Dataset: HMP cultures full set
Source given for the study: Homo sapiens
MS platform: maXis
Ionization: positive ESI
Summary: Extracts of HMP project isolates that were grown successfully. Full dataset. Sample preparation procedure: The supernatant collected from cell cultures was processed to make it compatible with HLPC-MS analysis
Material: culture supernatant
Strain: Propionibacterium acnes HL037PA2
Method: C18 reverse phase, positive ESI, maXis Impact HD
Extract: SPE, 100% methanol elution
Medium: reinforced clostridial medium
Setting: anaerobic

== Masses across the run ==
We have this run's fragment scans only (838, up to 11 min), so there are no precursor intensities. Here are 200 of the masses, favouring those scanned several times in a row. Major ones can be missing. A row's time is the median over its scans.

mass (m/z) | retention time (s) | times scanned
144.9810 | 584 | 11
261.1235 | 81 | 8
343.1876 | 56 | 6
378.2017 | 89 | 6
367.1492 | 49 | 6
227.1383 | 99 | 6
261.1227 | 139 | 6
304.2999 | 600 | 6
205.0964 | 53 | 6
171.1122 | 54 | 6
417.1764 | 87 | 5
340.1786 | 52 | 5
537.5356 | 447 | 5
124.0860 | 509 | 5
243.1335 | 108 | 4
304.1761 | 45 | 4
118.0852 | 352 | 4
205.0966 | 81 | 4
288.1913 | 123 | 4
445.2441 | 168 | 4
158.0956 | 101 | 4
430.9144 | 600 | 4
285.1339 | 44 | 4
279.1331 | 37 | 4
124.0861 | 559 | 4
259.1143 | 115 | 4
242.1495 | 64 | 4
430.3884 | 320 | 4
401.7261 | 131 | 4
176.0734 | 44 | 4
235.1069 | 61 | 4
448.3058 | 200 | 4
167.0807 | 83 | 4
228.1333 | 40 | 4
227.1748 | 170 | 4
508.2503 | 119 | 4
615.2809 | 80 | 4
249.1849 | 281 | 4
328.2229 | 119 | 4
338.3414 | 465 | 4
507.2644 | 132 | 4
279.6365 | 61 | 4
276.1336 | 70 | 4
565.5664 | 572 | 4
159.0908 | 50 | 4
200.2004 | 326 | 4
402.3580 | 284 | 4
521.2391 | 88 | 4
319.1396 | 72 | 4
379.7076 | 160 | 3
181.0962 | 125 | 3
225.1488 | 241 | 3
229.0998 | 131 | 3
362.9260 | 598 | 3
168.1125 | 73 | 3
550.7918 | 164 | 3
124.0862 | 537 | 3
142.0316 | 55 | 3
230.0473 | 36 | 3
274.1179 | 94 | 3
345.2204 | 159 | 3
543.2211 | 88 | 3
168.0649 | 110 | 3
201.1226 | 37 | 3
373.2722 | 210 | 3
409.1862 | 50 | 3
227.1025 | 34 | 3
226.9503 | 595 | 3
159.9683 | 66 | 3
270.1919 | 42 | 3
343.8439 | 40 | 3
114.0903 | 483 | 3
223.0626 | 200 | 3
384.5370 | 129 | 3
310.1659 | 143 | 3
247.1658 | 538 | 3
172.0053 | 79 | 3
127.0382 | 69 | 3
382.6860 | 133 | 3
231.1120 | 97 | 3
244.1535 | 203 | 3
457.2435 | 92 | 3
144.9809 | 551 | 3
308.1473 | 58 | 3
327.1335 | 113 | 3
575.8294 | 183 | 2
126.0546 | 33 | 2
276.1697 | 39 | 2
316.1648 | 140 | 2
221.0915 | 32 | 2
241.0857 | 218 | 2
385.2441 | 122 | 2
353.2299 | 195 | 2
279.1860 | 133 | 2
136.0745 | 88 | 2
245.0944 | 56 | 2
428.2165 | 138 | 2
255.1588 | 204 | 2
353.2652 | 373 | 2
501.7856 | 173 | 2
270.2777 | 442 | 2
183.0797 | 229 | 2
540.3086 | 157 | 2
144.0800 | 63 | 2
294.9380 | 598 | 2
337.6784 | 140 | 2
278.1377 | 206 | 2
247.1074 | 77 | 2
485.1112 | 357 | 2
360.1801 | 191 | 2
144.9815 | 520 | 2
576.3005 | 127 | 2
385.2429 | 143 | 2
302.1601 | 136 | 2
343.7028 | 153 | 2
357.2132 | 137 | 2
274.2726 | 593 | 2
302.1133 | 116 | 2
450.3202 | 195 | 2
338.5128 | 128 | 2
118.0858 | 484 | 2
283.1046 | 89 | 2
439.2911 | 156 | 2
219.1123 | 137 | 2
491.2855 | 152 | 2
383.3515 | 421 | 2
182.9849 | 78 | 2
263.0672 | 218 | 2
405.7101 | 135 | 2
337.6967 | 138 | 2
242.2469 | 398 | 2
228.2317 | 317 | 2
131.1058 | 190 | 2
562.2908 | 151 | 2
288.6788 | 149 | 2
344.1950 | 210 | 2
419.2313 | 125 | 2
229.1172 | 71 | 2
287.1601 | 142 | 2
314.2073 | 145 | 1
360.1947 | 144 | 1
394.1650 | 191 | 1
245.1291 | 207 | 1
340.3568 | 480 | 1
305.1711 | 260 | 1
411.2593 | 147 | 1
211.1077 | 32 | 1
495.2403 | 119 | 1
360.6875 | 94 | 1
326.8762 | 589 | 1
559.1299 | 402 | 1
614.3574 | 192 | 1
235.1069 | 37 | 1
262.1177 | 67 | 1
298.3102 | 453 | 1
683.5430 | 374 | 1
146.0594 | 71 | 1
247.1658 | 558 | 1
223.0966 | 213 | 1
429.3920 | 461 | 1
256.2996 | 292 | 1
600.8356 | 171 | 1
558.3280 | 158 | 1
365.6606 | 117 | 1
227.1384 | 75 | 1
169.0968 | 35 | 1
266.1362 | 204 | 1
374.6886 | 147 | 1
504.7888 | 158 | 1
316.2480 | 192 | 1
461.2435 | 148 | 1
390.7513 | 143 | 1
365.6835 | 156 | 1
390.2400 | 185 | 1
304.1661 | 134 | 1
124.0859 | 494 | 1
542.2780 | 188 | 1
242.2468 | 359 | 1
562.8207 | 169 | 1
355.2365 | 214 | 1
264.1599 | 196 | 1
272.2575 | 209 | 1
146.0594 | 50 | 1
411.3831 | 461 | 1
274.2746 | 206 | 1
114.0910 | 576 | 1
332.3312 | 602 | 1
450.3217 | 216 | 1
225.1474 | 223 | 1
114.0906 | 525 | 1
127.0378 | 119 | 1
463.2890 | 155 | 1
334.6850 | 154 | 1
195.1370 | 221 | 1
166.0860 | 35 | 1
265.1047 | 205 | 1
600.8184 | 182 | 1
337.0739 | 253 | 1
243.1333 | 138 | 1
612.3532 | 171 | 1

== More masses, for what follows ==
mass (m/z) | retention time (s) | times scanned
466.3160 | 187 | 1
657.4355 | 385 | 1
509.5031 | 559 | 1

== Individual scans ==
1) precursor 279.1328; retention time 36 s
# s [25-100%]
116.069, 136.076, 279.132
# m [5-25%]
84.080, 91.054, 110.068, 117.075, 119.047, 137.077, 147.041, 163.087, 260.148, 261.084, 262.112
Level 3: C14H18N2O4 | [M+H]+ | tyrosyl-proline or isomer | NC(Cc1ccc(O)cc1)C(=O)N1CCCC1C(=O)O.
Assigned peaks: 84.080 C5H10N+ loss of C9H9NO4; 91.054 C7H7+ loss of C7H12N2O4; 116.069 C5H10NO2+ loss of C9H9NO2; 136.076 C8H10NO+ loss of C6H9NO3; 147.041 C4H7N2O4+ loss of C10H12; 279.132 C14H19N2O4+ precursor

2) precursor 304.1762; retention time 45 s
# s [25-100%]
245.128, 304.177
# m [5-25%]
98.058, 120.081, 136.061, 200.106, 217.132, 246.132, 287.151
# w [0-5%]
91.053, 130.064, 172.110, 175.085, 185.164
[M+H]+ of C15H21N5O2; probably N=C(N)NCCCC1NC(=O)C(Cc2ccccc2)NC1=O or a near isomer. Confidence 0.76.
Assigned peaks: 91.053 C7H7+; 120.081 C8H10N+ loss of C7H12N4O2; 130.064 C9H8N+ loss of C6H14N4O2; 136.061 C5H6N5+ loss of C10H16O2; 172.110 C12H14N+ loss of C3H8N4O2; 200.106 C13H14NO+ loss of C2H8N4O; 245.128 C14H17N2O2+ loss of CH5N3; 287.151 C15H19N4O2+ loss of NH3; 304.177 C15H22N5O2+ precursor

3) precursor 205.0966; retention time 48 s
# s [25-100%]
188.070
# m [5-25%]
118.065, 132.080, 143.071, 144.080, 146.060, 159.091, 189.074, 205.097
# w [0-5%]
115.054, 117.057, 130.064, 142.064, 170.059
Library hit: Tryptophan; C11H12N2O2; [M+H]+; NC(Cc1c[nH]c2ccccc12)C(=O)O. The spectrum does not separate it from O=C(O)CNCc1c[nH]c2ccccc12. Class: Indoles and derivatives.
Assigned peaks: 115.054 C9H7+ loss of C2H6N2O2; 118.065 C8H8N+ loss of C3H5NO2; 130.064 C9H8N+ loss of C2H5NO2; 132.080 C9H10N+ loss of C2H3NO2; 142.064 C10H8N+ loss of CH5NO2; 144.080 C10H10N+ loss of CH3NO2; 146.060 C9H8NO+ loss of C2H5NO; 159.091 C10H11N2+ loss of CH2O2; 170.059 C11H8NO+ loss of H2O + NH3; 188.070 C11H10NO2+ loss of NH3; 205.097 C11H13N2O2+ precursor

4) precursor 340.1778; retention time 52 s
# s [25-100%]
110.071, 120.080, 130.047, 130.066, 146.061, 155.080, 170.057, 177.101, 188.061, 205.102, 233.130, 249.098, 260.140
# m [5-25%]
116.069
Tentatively Alogliptin, Cn1c(=O)cc(N2CCCC(N)C2)n(Cc2ccccc2C#N)c1=O (C18H21N5O2, [M+H]+). This scan alone may not settle the call. Confidence 0.54.
Assigned peaks: 110.071 C5H8N3+; 116.069 C5H10NO2+; 120.080 C8H10N+; 130.066 C9H8N+; 170.057 C9H6N4+•; 177.101 C10H13N2O+ loss of C8H9N3O; 188.061 C15H8+•; 249.098 C14H11N5+•; 260.140 C14H18N3O2+ loss of C4H4N2
Structure candidates for C18H21N5O2 [M+H]+, most likely first: Alogliptin, Cn1c(=O)cc(N2CCCC(N)C2)n(Cc2ccccc2C#N)c1=O 0.54; none of these 0.46

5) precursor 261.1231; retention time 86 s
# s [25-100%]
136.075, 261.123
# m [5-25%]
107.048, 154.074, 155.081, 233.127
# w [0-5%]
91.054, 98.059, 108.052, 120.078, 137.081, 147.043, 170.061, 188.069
Tentative: cyclo(tyrosyl-prolyl) (C14H16N2O3, [M+H]+), c1cc(CC2N=C(O)C3CCCN3C2=O)ccc1O, or a close isomer. (Organic acids and derivatives / Carboxylic acids and derivatives).
Assigned peaks: 91.054 C7H7+ loss of C7H10N2O3; 98.059 C5H8NO+ loss of C9H9NO2; 107.048 C7H7O+ loss of C7H10N2O2; 136.075 C8H10NO+ loss of C6H7NO2; 147.043 C9H7O2+ loss of C5H10N2O; 154.074 C7H10N2O2+•; 155.081 C7H11N2O2+ loss of C7H6O; 233.127 C13H17N2O2+ loss of CO; 261.123 C14H17N2O3+ precursor

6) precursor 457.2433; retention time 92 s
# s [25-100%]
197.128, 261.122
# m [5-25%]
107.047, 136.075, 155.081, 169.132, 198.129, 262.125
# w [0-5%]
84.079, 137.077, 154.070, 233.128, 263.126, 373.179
Tentatively Mabetailiamide, CC(C)C1NC(=O)C2CCCN2C(=O)C(Cc2ccc(O)cc2)NC(=O)C2CCCN2C1=O or a related isomer (C24H32N4O5, [M+H]+). Confidence 0.59. Class: Carboxylic acids and derivatives.
Assigned peaks: 136.075 C8H10NO+; 155.081 C7H11N2O2+; 169.132 C9H17N2O+; 197.128 C10H17N2O2+; 261.122 C14H17N2O3+ loss of C10H16N2O2

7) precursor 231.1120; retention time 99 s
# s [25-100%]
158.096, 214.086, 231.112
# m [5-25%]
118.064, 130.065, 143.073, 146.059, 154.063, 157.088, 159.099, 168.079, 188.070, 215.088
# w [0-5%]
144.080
[M+H]+ of Tetrahydroharman-3-carboxylic acid (C13H14N2O2); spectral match. CC1NC(C(=O)O)Cc2c1[nH]c1ccccc21 No standard was run, so an isomer is possible.
Assigned peaks: 118.064 C8H8N+ loss of C5H7NO2; 130.065 C9H8N+ indolylmethyl (quinolinium); 143.073 C10H9N+•; 144.080 C10H10N+ loss of C3H5NO2; 146.059 C9H8NO+ loss of C4H7NO; 158.096 C11H12N+ loss of C2H3NO2; 188.070 C11H10NO2+ loss of C2H5N; 214.086 C13H12NO2+ loss of NH3; 231.112 C13H15N2O2+ precursor

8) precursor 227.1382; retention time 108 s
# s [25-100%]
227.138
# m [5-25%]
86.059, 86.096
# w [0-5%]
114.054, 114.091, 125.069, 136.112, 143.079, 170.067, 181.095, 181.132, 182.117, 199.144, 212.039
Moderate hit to cyclo(L-Leu-L-4-Hyp), CC(C)CC1NC(=O)C2CC(O)CN2C1=O; C11H18N2O3 as [M+H]+. The formula is firmer than the structure.
Assigned peaks: 86.059 C4H8NO+ loss of C7H11NO2; 86.096 C5H12N+ loss of C6H7NO3; 114.054 C5H8NO2+ loss of C6H11NO; 114.091 C6H12NO+ loss of C5H7NO2; 136.112 C9H14N+ loss of C2H5NO3; 181.132 C10H17N2O+ loss of CH2O2; 199.144 C10H19N2O2+ loss of CO; 227.138 C11H19N2O3+ precursor

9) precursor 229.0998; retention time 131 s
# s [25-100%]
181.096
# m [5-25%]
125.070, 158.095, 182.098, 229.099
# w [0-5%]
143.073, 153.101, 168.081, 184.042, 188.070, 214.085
Tentatively cyclo(methionylpropyl), CSCCC1NC(=O)C2CCCN2C1=O or a related isomer (C10H16N2O2S, [M+H]+). Confidence 0.64. Class: Carboxylic acids and derivatives.
Assigned peaks: 125.070 C6H9N2O+ loss of C4H8OS; 181.096 C9H13N2O2+ loss of CH4S; 229.099 C10H17N2O2S+ precursor

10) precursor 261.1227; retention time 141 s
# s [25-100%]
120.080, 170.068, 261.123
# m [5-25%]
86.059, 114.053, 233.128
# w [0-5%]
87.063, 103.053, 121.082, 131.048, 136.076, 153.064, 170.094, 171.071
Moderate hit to cyclo(Phe-4-Hyp), C1(=O)C(Cc2ccccc2)NC(=O)C2CC(O)CN12; C14H16N2O3 as [M+H]+. The formula is firmer than the structure.
Assigned peaks: 103.053 C8H7+ loss of C6H10N2O3; 114.053 C5H8NO2+ loss of C9H9NO; 120.080 C8H10N+ loss of C6H7NO3; 131.048 C9H7O+ loss of C5H10N2O2; 170.068 C7H10N2O3+•; 233.128 C13H17N2O2+ loss of CO; 261.123 C14H17N2O3+ precursor

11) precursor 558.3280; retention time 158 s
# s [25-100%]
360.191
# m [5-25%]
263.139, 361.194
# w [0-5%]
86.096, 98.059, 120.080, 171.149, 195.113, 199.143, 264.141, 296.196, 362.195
[M+H]+ of C29H43N5O6; probably CC(C)C(N)C(=O)NC(C(=O)N1CCCC1C(=O)N1CCCC1C(=O)NC(Cc1ccccc1)C(=O)O)C(C)C or a near isomer. Confidence 0.78.
Assigned peaks: 263.139 C14H19N2O3+; 360.191 C19H26N3O4+ loss of C10H18N2O2

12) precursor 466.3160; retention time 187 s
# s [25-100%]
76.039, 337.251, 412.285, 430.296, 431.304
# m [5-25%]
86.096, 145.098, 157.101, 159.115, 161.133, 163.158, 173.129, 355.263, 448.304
Tentatively glycohyocholic acid, CC(CCC(=O)NCC(=O)O)C1CCC2C3C(O)C(O)C4CC(O)CCC4(C)C3CCC12C or a related isomer (C26H43NO6, [M+H]+). Confidence 0.55. Class: Steroids and steroid derivatives.
Assigned peaks: 76.039 C2H6NO2+; 86.096 C5H12N+; 157.101 C12H13+; 159.115 C12H15+; 161.133 C12H17+; 337.251 C24H33O+; 355.263 C24H35O2+; 412.285 C26H38NO3+ loss of 3 H2O; 430.296 C26H40NO4+ loss of 2 H2O; 431.304 C26H41NO4+•; 448.304 C26H42NO5+ loss of H2O

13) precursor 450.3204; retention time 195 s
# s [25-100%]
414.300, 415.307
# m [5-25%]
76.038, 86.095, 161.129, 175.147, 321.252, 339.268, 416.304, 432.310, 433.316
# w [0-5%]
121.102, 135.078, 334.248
Level 3: C26H43NO5 | [M+H]+ | Glycoursodeoxycholic acid or isomer | CC(CCC(=O)NCC(=O)O)C1CCC2C3C(O)CC4CC(O)CCC4(C)C3CCC12C The spectrum does not separate it from glycodeoxycholic acid (CC(CCC(=O)NCC(=O)O)C1CCC2C3CCC4CC(O)CCC4(C)C3CC(O)C12C).
Assigned peaks: 76.038 C2H6NO2+; 339.268 C24H35O+; 414.300 C26H40NO3+ loss of 2 H2O; 415.307 C26H41NO3+•; 432.310 C26H42NO4+ loss of H2O

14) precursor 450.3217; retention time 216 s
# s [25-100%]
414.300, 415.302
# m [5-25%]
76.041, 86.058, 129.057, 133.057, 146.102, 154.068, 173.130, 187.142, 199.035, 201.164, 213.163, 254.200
[M+H]+ of C26H43NO5; probably glycodeoxycholic acid, CC(CCC(=O)NCC(=O)O)C1CCC2C3CCC4CC(O)CCC4(C)C3CC(O)C12C or a near isomer. Confidence 0.90. Class: Steroids and steroid derivatives.
Assigned peaks: 201.164 C15H21+; 213.163 C16H21+; 414.300 C26H40NO3+ loss of 2 H2O
Structure candidates for C26H43NO5 [M+H]+, most likely first: glycodeoxycholic acid, CC(CCC(=O)NCC(=O)O)C1CCC2C3CCC4CC(O)CCC4(C)C3CC(O)C12C 0.34; Glycohyodeoxycholic acid, CC(CCC(=O)NCC(=O)O)C1CCC2C3CC(O)C4CC(O)CCC4(C)C3CCC12C 0.03; none of these 0.63

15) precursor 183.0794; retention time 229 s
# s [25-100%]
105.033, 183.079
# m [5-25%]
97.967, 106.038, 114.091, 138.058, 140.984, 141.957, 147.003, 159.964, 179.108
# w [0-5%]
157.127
Likely Benzophenone, O=C(c1ccccc1)c1ccccc1 (C13H10O, [M+H]+).

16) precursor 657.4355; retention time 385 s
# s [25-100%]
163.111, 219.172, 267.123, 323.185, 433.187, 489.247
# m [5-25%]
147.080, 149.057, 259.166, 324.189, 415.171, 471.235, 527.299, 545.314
Tentatively CC(C)(C)c1cc(CCC(=O)OCC(CO)(CO)COC(=O)CCc2cc(C(C)(C)C)c(O)c(C(C)(C)C)c2)cc(C(C)(C)C)c1O (C39H60O8, [M+H]+). Confidence 0.61. Class: Benzene and substituted derivatives.
Assigned peaks: 147.080 C10H11O+; 163.111 C11H15O+; 219.172 C15H23O+; 267.123 C14H19O5+; 323.185 C18H27O5+; 415.171 C23H27O7+; 433.187 C23H29O8+; 471.235 C27H35O7+ loss of C12H26O; 489.247 C27H37O8+ loss of C12H24; 527.299 C31H43O7+ loss of C8H18O
Structure candidates for C39H60O8 [M+H]+, most likely first: CC(C)(C)c1cc(CCC(=O)OCC(CO)(CO)COC(=O)CCc2cc(C(C)(C)C)c(O)c(C(C)(C)C)c2)cc(C(C)(C)C)c1O 0.61; CC(C)(C)c1cc(CCC(=O)OCC(C)(COC(=O)CCc2cc(C(C)(C)C)c(O)c(C(C)(C)C)c2)C(O)O)cc(C(C)(C)C)c1O 0.07; none of these 0.32

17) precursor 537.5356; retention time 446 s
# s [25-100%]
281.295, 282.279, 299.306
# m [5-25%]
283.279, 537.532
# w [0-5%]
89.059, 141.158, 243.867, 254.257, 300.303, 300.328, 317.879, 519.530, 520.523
Tentatively N-[2-(hexadecanoylamino)ethyl]hexadecanamide, CCCCCCCCCCCCCCCC(=O)NCCNC(=O)CCCCCCCCCCCCCCC or a related isomer (C34H68N2O2, [M+H]+). Confidence 0.67. Class: Fatty Acyls.
Assigned peaks: 281.295 C18H37N2+; 282.279 C18H36NO+; 299.306 C18H39N2O+; 537.532 C34H69N2O2+ precursor

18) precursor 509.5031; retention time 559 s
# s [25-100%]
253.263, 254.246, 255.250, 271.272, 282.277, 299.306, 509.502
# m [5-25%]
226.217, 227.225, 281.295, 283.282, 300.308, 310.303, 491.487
[M+H]+ of C32H64N2O2; probably N-[2-(tetradecanoylamino)ethyl]hexadecanamide, CCCCCCCCCCCCCCCC(=O)NCCNC(=O)CCCCCCCCCCCCC or a near isomer. Confidence 0.75. Class: Fatty Acyls.
Assigned peaks: 226.217 C14H28NO+; 253.263 C16H33N2+; 254.246 C16H32NO+; 271.272 C16H35N2O+; 281.295 C18H37N2+; 282.277 C18H36NO+; 299.306 C18H39N2O+; 509.502 C32H65N2O2+ precursor

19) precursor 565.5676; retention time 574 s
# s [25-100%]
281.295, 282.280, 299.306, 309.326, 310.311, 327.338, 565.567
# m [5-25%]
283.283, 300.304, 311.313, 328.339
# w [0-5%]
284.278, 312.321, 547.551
[M+H]+ of C36H72N2O2; probably N-[2-(hexadecanoylamino)ethyl]octadecanamide, CCCCCCCCCCCCCCCCCC(=O)NCCNC(=O)CCCCCCCCCCCCCCC or a near isomer. Confidence 0.73. Class: Fatty Acyls.
Assigned peaks: 281.295 C18H37N2+; 282.280 C18H36NO+; 299.306 C18H39N2O+; 309.326 C20H41N2+; 310.311 C20H40NO+; 327.338 C20H43N2O+; 547.551 C36H71N2O+ loss of H2O; 565.567 C36H73N2O2+ precursor

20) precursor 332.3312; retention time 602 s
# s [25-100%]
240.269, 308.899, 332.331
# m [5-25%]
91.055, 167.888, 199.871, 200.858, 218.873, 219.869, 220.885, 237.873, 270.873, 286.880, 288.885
[M]+ of C23H42N; probably Benzyl-dimethyl-tetradecylammonium, CCCCCCCCCCCCCC[N+](C)(C)Cc1ccccc1 or a near isomer.

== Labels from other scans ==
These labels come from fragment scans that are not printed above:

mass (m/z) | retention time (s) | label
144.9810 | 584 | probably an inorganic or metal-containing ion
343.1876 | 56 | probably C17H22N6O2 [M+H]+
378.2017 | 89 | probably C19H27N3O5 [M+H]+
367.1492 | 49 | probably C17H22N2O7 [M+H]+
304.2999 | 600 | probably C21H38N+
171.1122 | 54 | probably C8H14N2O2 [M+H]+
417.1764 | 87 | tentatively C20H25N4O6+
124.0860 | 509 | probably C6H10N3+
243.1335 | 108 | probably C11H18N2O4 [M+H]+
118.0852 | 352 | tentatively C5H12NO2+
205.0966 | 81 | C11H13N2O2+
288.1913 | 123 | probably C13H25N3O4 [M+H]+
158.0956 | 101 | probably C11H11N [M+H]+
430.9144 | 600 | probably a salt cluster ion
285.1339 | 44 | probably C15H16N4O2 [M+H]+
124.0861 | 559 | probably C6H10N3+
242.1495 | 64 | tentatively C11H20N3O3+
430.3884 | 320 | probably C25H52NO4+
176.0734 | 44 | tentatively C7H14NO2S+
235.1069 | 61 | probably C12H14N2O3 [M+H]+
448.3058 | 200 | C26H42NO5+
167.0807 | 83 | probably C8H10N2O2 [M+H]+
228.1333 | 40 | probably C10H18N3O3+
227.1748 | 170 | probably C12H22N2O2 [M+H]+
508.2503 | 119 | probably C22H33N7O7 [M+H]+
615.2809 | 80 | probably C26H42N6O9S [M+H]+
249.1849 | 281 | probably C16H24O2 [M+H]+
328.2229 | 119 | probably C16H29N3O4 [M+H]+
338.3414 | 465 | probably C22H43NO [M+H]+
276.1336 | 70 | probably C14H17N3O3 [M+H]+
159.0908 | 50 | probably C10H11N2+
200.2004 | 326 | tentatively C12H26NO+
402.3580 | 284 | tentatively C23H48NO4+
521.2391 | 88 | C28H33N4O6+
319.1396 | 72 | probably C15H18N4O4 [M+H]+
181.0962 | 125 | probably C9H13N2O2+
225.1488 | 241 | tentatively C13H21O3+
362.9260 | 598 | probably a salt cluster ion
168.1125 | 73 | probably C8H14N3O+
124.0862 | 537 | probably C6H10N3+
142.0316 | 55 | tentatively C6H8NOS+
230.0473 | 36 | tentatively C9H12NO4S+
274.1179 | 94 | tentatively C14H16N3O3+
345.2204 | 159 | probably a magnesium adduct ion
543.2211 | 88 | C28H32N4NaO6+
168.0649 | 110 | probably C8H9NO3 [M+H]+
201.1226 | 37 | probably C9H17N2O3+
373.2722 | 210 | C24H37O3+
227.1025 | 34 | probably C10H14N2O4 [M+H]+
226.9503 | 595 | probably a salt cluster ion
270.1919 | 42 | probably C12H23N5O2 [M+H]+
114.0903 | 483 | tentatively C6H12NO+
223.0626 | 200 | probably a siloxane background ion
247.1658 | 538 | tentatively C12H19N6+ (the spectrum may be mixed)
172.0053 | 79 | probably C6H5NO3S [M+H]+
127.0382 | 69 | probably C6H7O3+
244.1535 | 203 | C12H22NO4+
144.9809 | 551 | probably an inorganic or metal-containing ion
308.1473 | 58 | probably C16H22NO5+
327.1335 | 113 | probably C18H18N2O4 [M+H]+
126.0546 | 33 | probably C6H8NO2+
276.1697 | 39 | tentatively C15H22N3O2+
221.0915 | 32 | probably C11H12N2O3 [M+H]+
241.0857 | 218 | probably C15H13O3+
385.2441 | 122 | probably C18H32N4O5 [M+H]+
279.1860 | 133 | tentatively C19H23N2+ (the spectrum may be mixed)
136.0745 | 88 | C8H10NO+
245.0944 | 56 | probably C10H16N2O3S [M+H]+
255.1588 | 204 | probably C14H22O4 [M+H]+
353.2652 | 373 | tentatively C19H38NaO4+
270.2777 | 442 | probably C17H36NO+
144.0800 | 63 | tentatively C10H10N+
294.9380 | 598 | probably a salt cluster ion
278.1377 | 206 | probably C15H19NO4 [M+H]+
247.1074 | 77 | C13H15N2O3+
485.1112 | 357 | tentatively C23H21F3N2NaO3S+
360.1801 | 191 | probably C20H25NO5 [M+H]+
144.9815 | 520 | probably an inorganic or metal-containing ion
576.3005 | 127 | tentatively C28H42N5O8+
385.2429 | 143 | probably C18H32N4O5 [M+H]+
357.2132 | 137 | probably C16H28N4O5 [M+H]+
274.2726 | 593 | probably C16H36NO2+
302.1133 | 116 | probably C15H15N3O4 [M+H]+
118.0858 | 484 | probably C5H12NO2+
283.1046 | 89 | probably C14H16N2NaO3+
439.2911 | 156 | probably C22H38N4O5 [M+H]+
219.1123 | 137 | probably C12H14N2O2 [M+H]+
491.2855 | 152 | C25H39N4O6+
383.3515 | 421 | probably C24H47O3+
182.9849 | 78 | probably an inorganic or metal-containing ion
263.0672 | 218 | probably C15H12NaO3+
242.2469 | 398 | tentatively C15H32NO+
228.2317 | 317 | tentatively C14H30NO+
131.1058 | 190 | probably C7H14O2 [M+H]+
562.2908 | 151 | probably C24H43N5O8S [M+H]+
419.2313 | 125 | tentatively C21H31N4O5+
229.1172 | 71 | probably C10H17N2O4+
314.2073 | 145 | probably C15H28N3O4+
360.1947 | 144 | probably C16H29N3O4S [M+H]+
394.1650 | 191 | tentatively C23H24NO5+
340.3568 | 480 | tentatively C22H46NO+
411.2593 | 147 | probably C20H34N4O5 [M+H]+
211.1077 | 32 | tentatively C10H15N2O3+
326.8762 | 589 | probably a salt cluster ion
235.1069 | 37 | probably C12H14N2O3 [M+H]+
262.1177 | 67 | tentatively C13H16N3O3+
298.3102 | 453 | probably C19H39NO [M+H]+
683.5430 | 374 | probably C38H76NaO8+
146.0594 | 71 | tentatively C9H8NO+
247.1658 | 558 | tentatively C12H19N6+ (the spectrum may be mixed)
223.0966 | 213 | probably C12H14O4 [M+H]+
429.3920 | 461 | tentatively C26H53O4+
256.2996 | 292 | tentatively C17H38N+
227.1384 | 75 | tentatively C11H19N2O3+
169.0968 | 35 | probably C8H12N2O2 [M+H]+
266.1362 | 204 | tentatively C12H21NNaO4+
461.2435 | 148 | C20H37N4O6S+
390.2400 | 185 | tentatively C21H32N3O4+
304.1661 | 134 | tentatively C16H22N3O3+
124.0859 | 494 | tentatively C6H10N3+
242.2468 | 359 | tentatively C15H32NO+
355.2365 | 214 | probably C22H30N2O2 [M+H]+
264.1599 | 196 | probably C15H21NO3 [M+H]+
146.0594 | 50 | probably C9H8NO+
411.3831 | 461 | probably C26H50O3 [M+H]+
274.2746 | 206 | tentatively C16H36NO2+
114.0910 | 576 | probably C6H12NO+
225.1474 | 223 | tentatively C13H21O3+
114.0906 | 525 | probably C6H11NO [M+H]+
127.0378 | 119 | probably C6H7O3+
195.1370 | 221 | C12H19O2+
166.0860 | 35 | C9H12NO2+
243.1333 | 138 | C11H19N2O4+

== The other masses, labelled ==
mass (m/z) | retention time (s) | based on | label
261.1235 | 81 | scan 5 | tentatively cyclo(tyrosyl-prolyl) or an isomer, C14H16N2O3 [M+H]+
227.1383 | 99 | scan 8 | tentatively cyclo(L-Leu-L-4-Hyp) or an isomer, C11H18N2O3 [M+H]+
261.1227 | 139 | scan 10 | tentatively cyclo(Phe-4-Hyp) or an isomer, C14H16N2O3 [M+H]+
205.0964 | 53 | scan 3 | putatively Tryptophan or an isomer, C11H12N2O2 [M+H]+
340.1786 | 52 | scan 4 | tentatively Alogliptin, C18H21N5O2 [M+H]+
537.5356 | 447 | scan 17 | tentatively N-[2-(hexadecanoylamino)ethyl]hexadecanamide or an isomer, C34H68N2O2 [M+H]+, usually a lab contaminant
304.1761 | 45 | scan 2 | likely N=C(N)NCCCC1NC(=O)C(Cc2ccccc2)NC1=O or an isomer, C15H21N5O2 [M+H]+
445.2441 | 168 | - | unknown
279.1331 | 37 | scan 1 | tentatively tyrosyl-proline or an isomer, C14H18N2O4 [M+H]+
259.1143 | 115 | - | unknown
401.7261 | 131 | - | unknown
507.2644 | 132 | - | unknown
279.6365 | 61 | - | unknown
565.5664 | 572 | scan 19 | likely N-[2-(hexadecanoylamino)ethyl]octadecanamide or an isomer, C36H72N2O2 [M+H]+, usually a lab contaminant
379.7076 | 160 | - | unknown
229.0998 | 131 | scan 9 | tentatively cyclo(methionylpropyl) or an isomer, C10H16N2O2S [M+H]+
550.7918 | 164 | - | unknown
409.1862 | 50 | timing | probably [2M+H]+ of the molecule that gives 205.0964 (putatively Tryptophan or an isomer)
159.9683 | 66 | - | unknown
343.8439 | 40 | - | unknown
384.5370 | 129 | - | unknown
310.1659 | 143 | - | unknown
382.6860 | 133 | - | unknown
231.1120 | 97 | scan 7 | putatively Tetrahydroharman-3-carboxylic acid, C13H14N2O2 [M+H]+
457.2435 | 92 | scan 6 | tentatively Mabetailiamide or an isomer, C24H32N4O5 [M+H]+
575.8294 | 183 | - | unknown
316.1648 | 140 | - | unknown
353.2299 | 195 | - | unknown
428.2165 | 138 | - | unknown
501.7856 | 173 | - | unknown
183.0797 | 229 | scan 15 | likely Benzophenone, C13H10O [M+H]+, usually a lab contaminant
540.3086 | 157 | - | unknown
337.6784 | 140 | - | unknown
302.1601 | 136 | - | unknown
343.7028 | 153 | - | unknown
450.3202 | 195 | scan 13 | tentatively Glycoursodeoxycholic acid or an isomer, C26H43NO5 [M+H]+
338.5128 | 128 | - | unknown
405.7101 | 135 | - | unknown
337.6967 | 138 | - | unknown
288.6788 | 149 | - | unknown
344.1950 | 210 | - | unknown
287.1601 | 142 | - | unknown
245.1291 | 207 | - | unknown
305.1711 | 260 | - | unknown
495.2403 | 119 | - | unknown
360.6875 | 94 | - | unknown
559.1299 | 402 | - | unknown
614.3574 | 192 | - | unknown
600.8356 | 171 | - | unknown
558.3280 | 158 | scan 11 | likely CC(C)C(N)C(=O)NC(C(=O)N1CCCC1C(=O)N1CCCC1C(=O)NC(Cc1ccccc1)C(=O)O)C(C)C or an isomer, C29H43N5O6 [M+H]+
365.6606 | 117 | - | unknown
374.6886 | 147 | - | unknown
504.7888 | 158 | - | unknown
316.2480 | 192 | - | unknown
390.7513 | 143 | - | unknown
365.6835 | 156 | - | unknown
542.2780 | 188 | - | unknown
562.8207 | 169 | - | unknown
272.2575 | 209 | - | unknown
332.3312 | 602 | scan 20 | likely Benzyl-dimethyl-tetradecylammonium or an isomer, C23H42N [M]+, usually a lab contaminant
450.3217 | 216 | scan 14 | likely glycodeoxycholic acid or an isomer, C26H43NO5 [M+H]+
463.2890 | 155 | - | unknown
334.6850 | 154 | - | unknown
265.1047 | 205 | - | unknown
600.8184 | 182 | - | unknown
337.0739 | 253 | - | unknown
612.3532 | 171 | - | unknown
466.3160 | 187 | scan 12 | tentatively glycohyocholic acid or an isomer, C26H43NO6 [M+H]+
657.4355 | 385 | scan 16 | tentatively CC(C)(C)c1cc(CCC(=O)OCC(CO)(CO)COC(=O)CCc2cc(C(C)(C)C)c(O)c(C(C)(C)C)c2)cc(C(C)(C)C)c1O, C39H60O8 [M+H]+, usually a lab contaminant
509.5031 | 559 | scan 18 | likely N-[2-(tetradecanoylamino)ethyl]hexadecanamide or an isomer, C32H64N2O2 [M+H]+, usually a lab contaminant

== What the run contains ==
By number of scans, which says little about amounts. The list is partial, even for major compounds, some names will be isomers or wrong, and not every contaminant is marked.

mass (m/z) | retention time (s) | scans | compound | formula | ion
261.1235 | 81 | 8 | tentatively cyclo(tyrosyl-prolyl) or an isomer | C14H16N2O3 | [M+H]+
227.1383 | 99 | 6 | tentatively cyclo(L-Leu-L-4-Hyp) or an isomer | C11H18N2O3 | [M+H]+
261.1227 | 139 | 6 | tentatively cyclo(Phe-4-Hyp) or an isomer | C14H16N2O3 | [M+H]+
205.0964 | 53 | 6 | putatively Tryptophan or an isomer | C11H12N2O2 | [M+H]+
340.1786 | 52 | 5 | tentatively Alogliptin | C18H21N5O2 | [M+H]+
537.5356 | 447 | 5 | tentatively N-[2-(hexadecanoylamino)ethyl]hexadecanamide or an isomer, usually a lab contaminant | C34H68N2O2 | [M+H]+
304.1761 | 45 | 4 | likely N=C(N)NCCCC1NC(=O)C(Cc2ccccc2)NC1=O or an isomer | C15H21N5O2 | [M+H]+
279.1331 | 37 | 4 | tentatively tyrosyl-proline or an isomer | C14H18N2O4 | [M+H]+
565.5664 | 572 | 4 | likely N-[2-(hexadecanoylamino)ethyl]octadecanamide or an isomer, usually a lab contaminant | C36H72N2O2 | [M+H]+
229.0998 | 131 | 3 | tentatively cyclo(methionylpropyl) or an isomer | C10H16N2O2S | [M+H]+
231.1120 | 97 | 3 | putatively Tetrahydroharman-3-carboxylic acid | C13H14N2O2 | [M+H]+
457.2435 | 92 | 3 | tentatively Mabetailiamide or an isomer | C24H32N4O5 | [M+H]+
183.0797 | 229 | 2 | likely Benzophenone, usually a lab contaminant | C13H10O | [M+H]+
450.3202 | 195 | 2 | tentatively Glycoursodeoxycholic acid or an isomer | C26H43NO5 | [M+H]+
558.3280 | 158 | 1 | likely CC(C)C(N)C(=O)NC(C(=O)N1CCCC1C(=O)N1CCCC1C(=O)NC(Cc1ccccc1)C(=O)O)C(C)C or an isomer | C29H43N5O6 | [M+H]+
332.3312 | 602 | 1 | likely Benzyl-dimethyl-tetradecylammonium or an isomer, usually a lab contaminant | C23H42N | [M]+
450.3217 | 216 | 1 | likely glycodeoxycholic acid or an isomer | C26H43NO5 | [M+H]+
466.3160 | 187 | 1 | tentatively glycohyocholic acid or an isomer | C26H43NO6 | [M+H]+
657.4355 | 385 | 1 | tentatively CC(C)(C)c1cc(CCC(=O)OCC(CO)(CO)COC(=O)CCc2cc(C(C)(C)C)c(O)c(C(C)(C)C)c2)cc(C(C)(C)C)c1O, usually a lab contaminant | C39H60O8 | [M+H]+
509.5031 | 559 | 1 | likely N-[2-(tetradecanoylamino)ethyl]hexadecanamide or an isomer, usually a lab contaminant | C32H64N2O2 | [M+H]+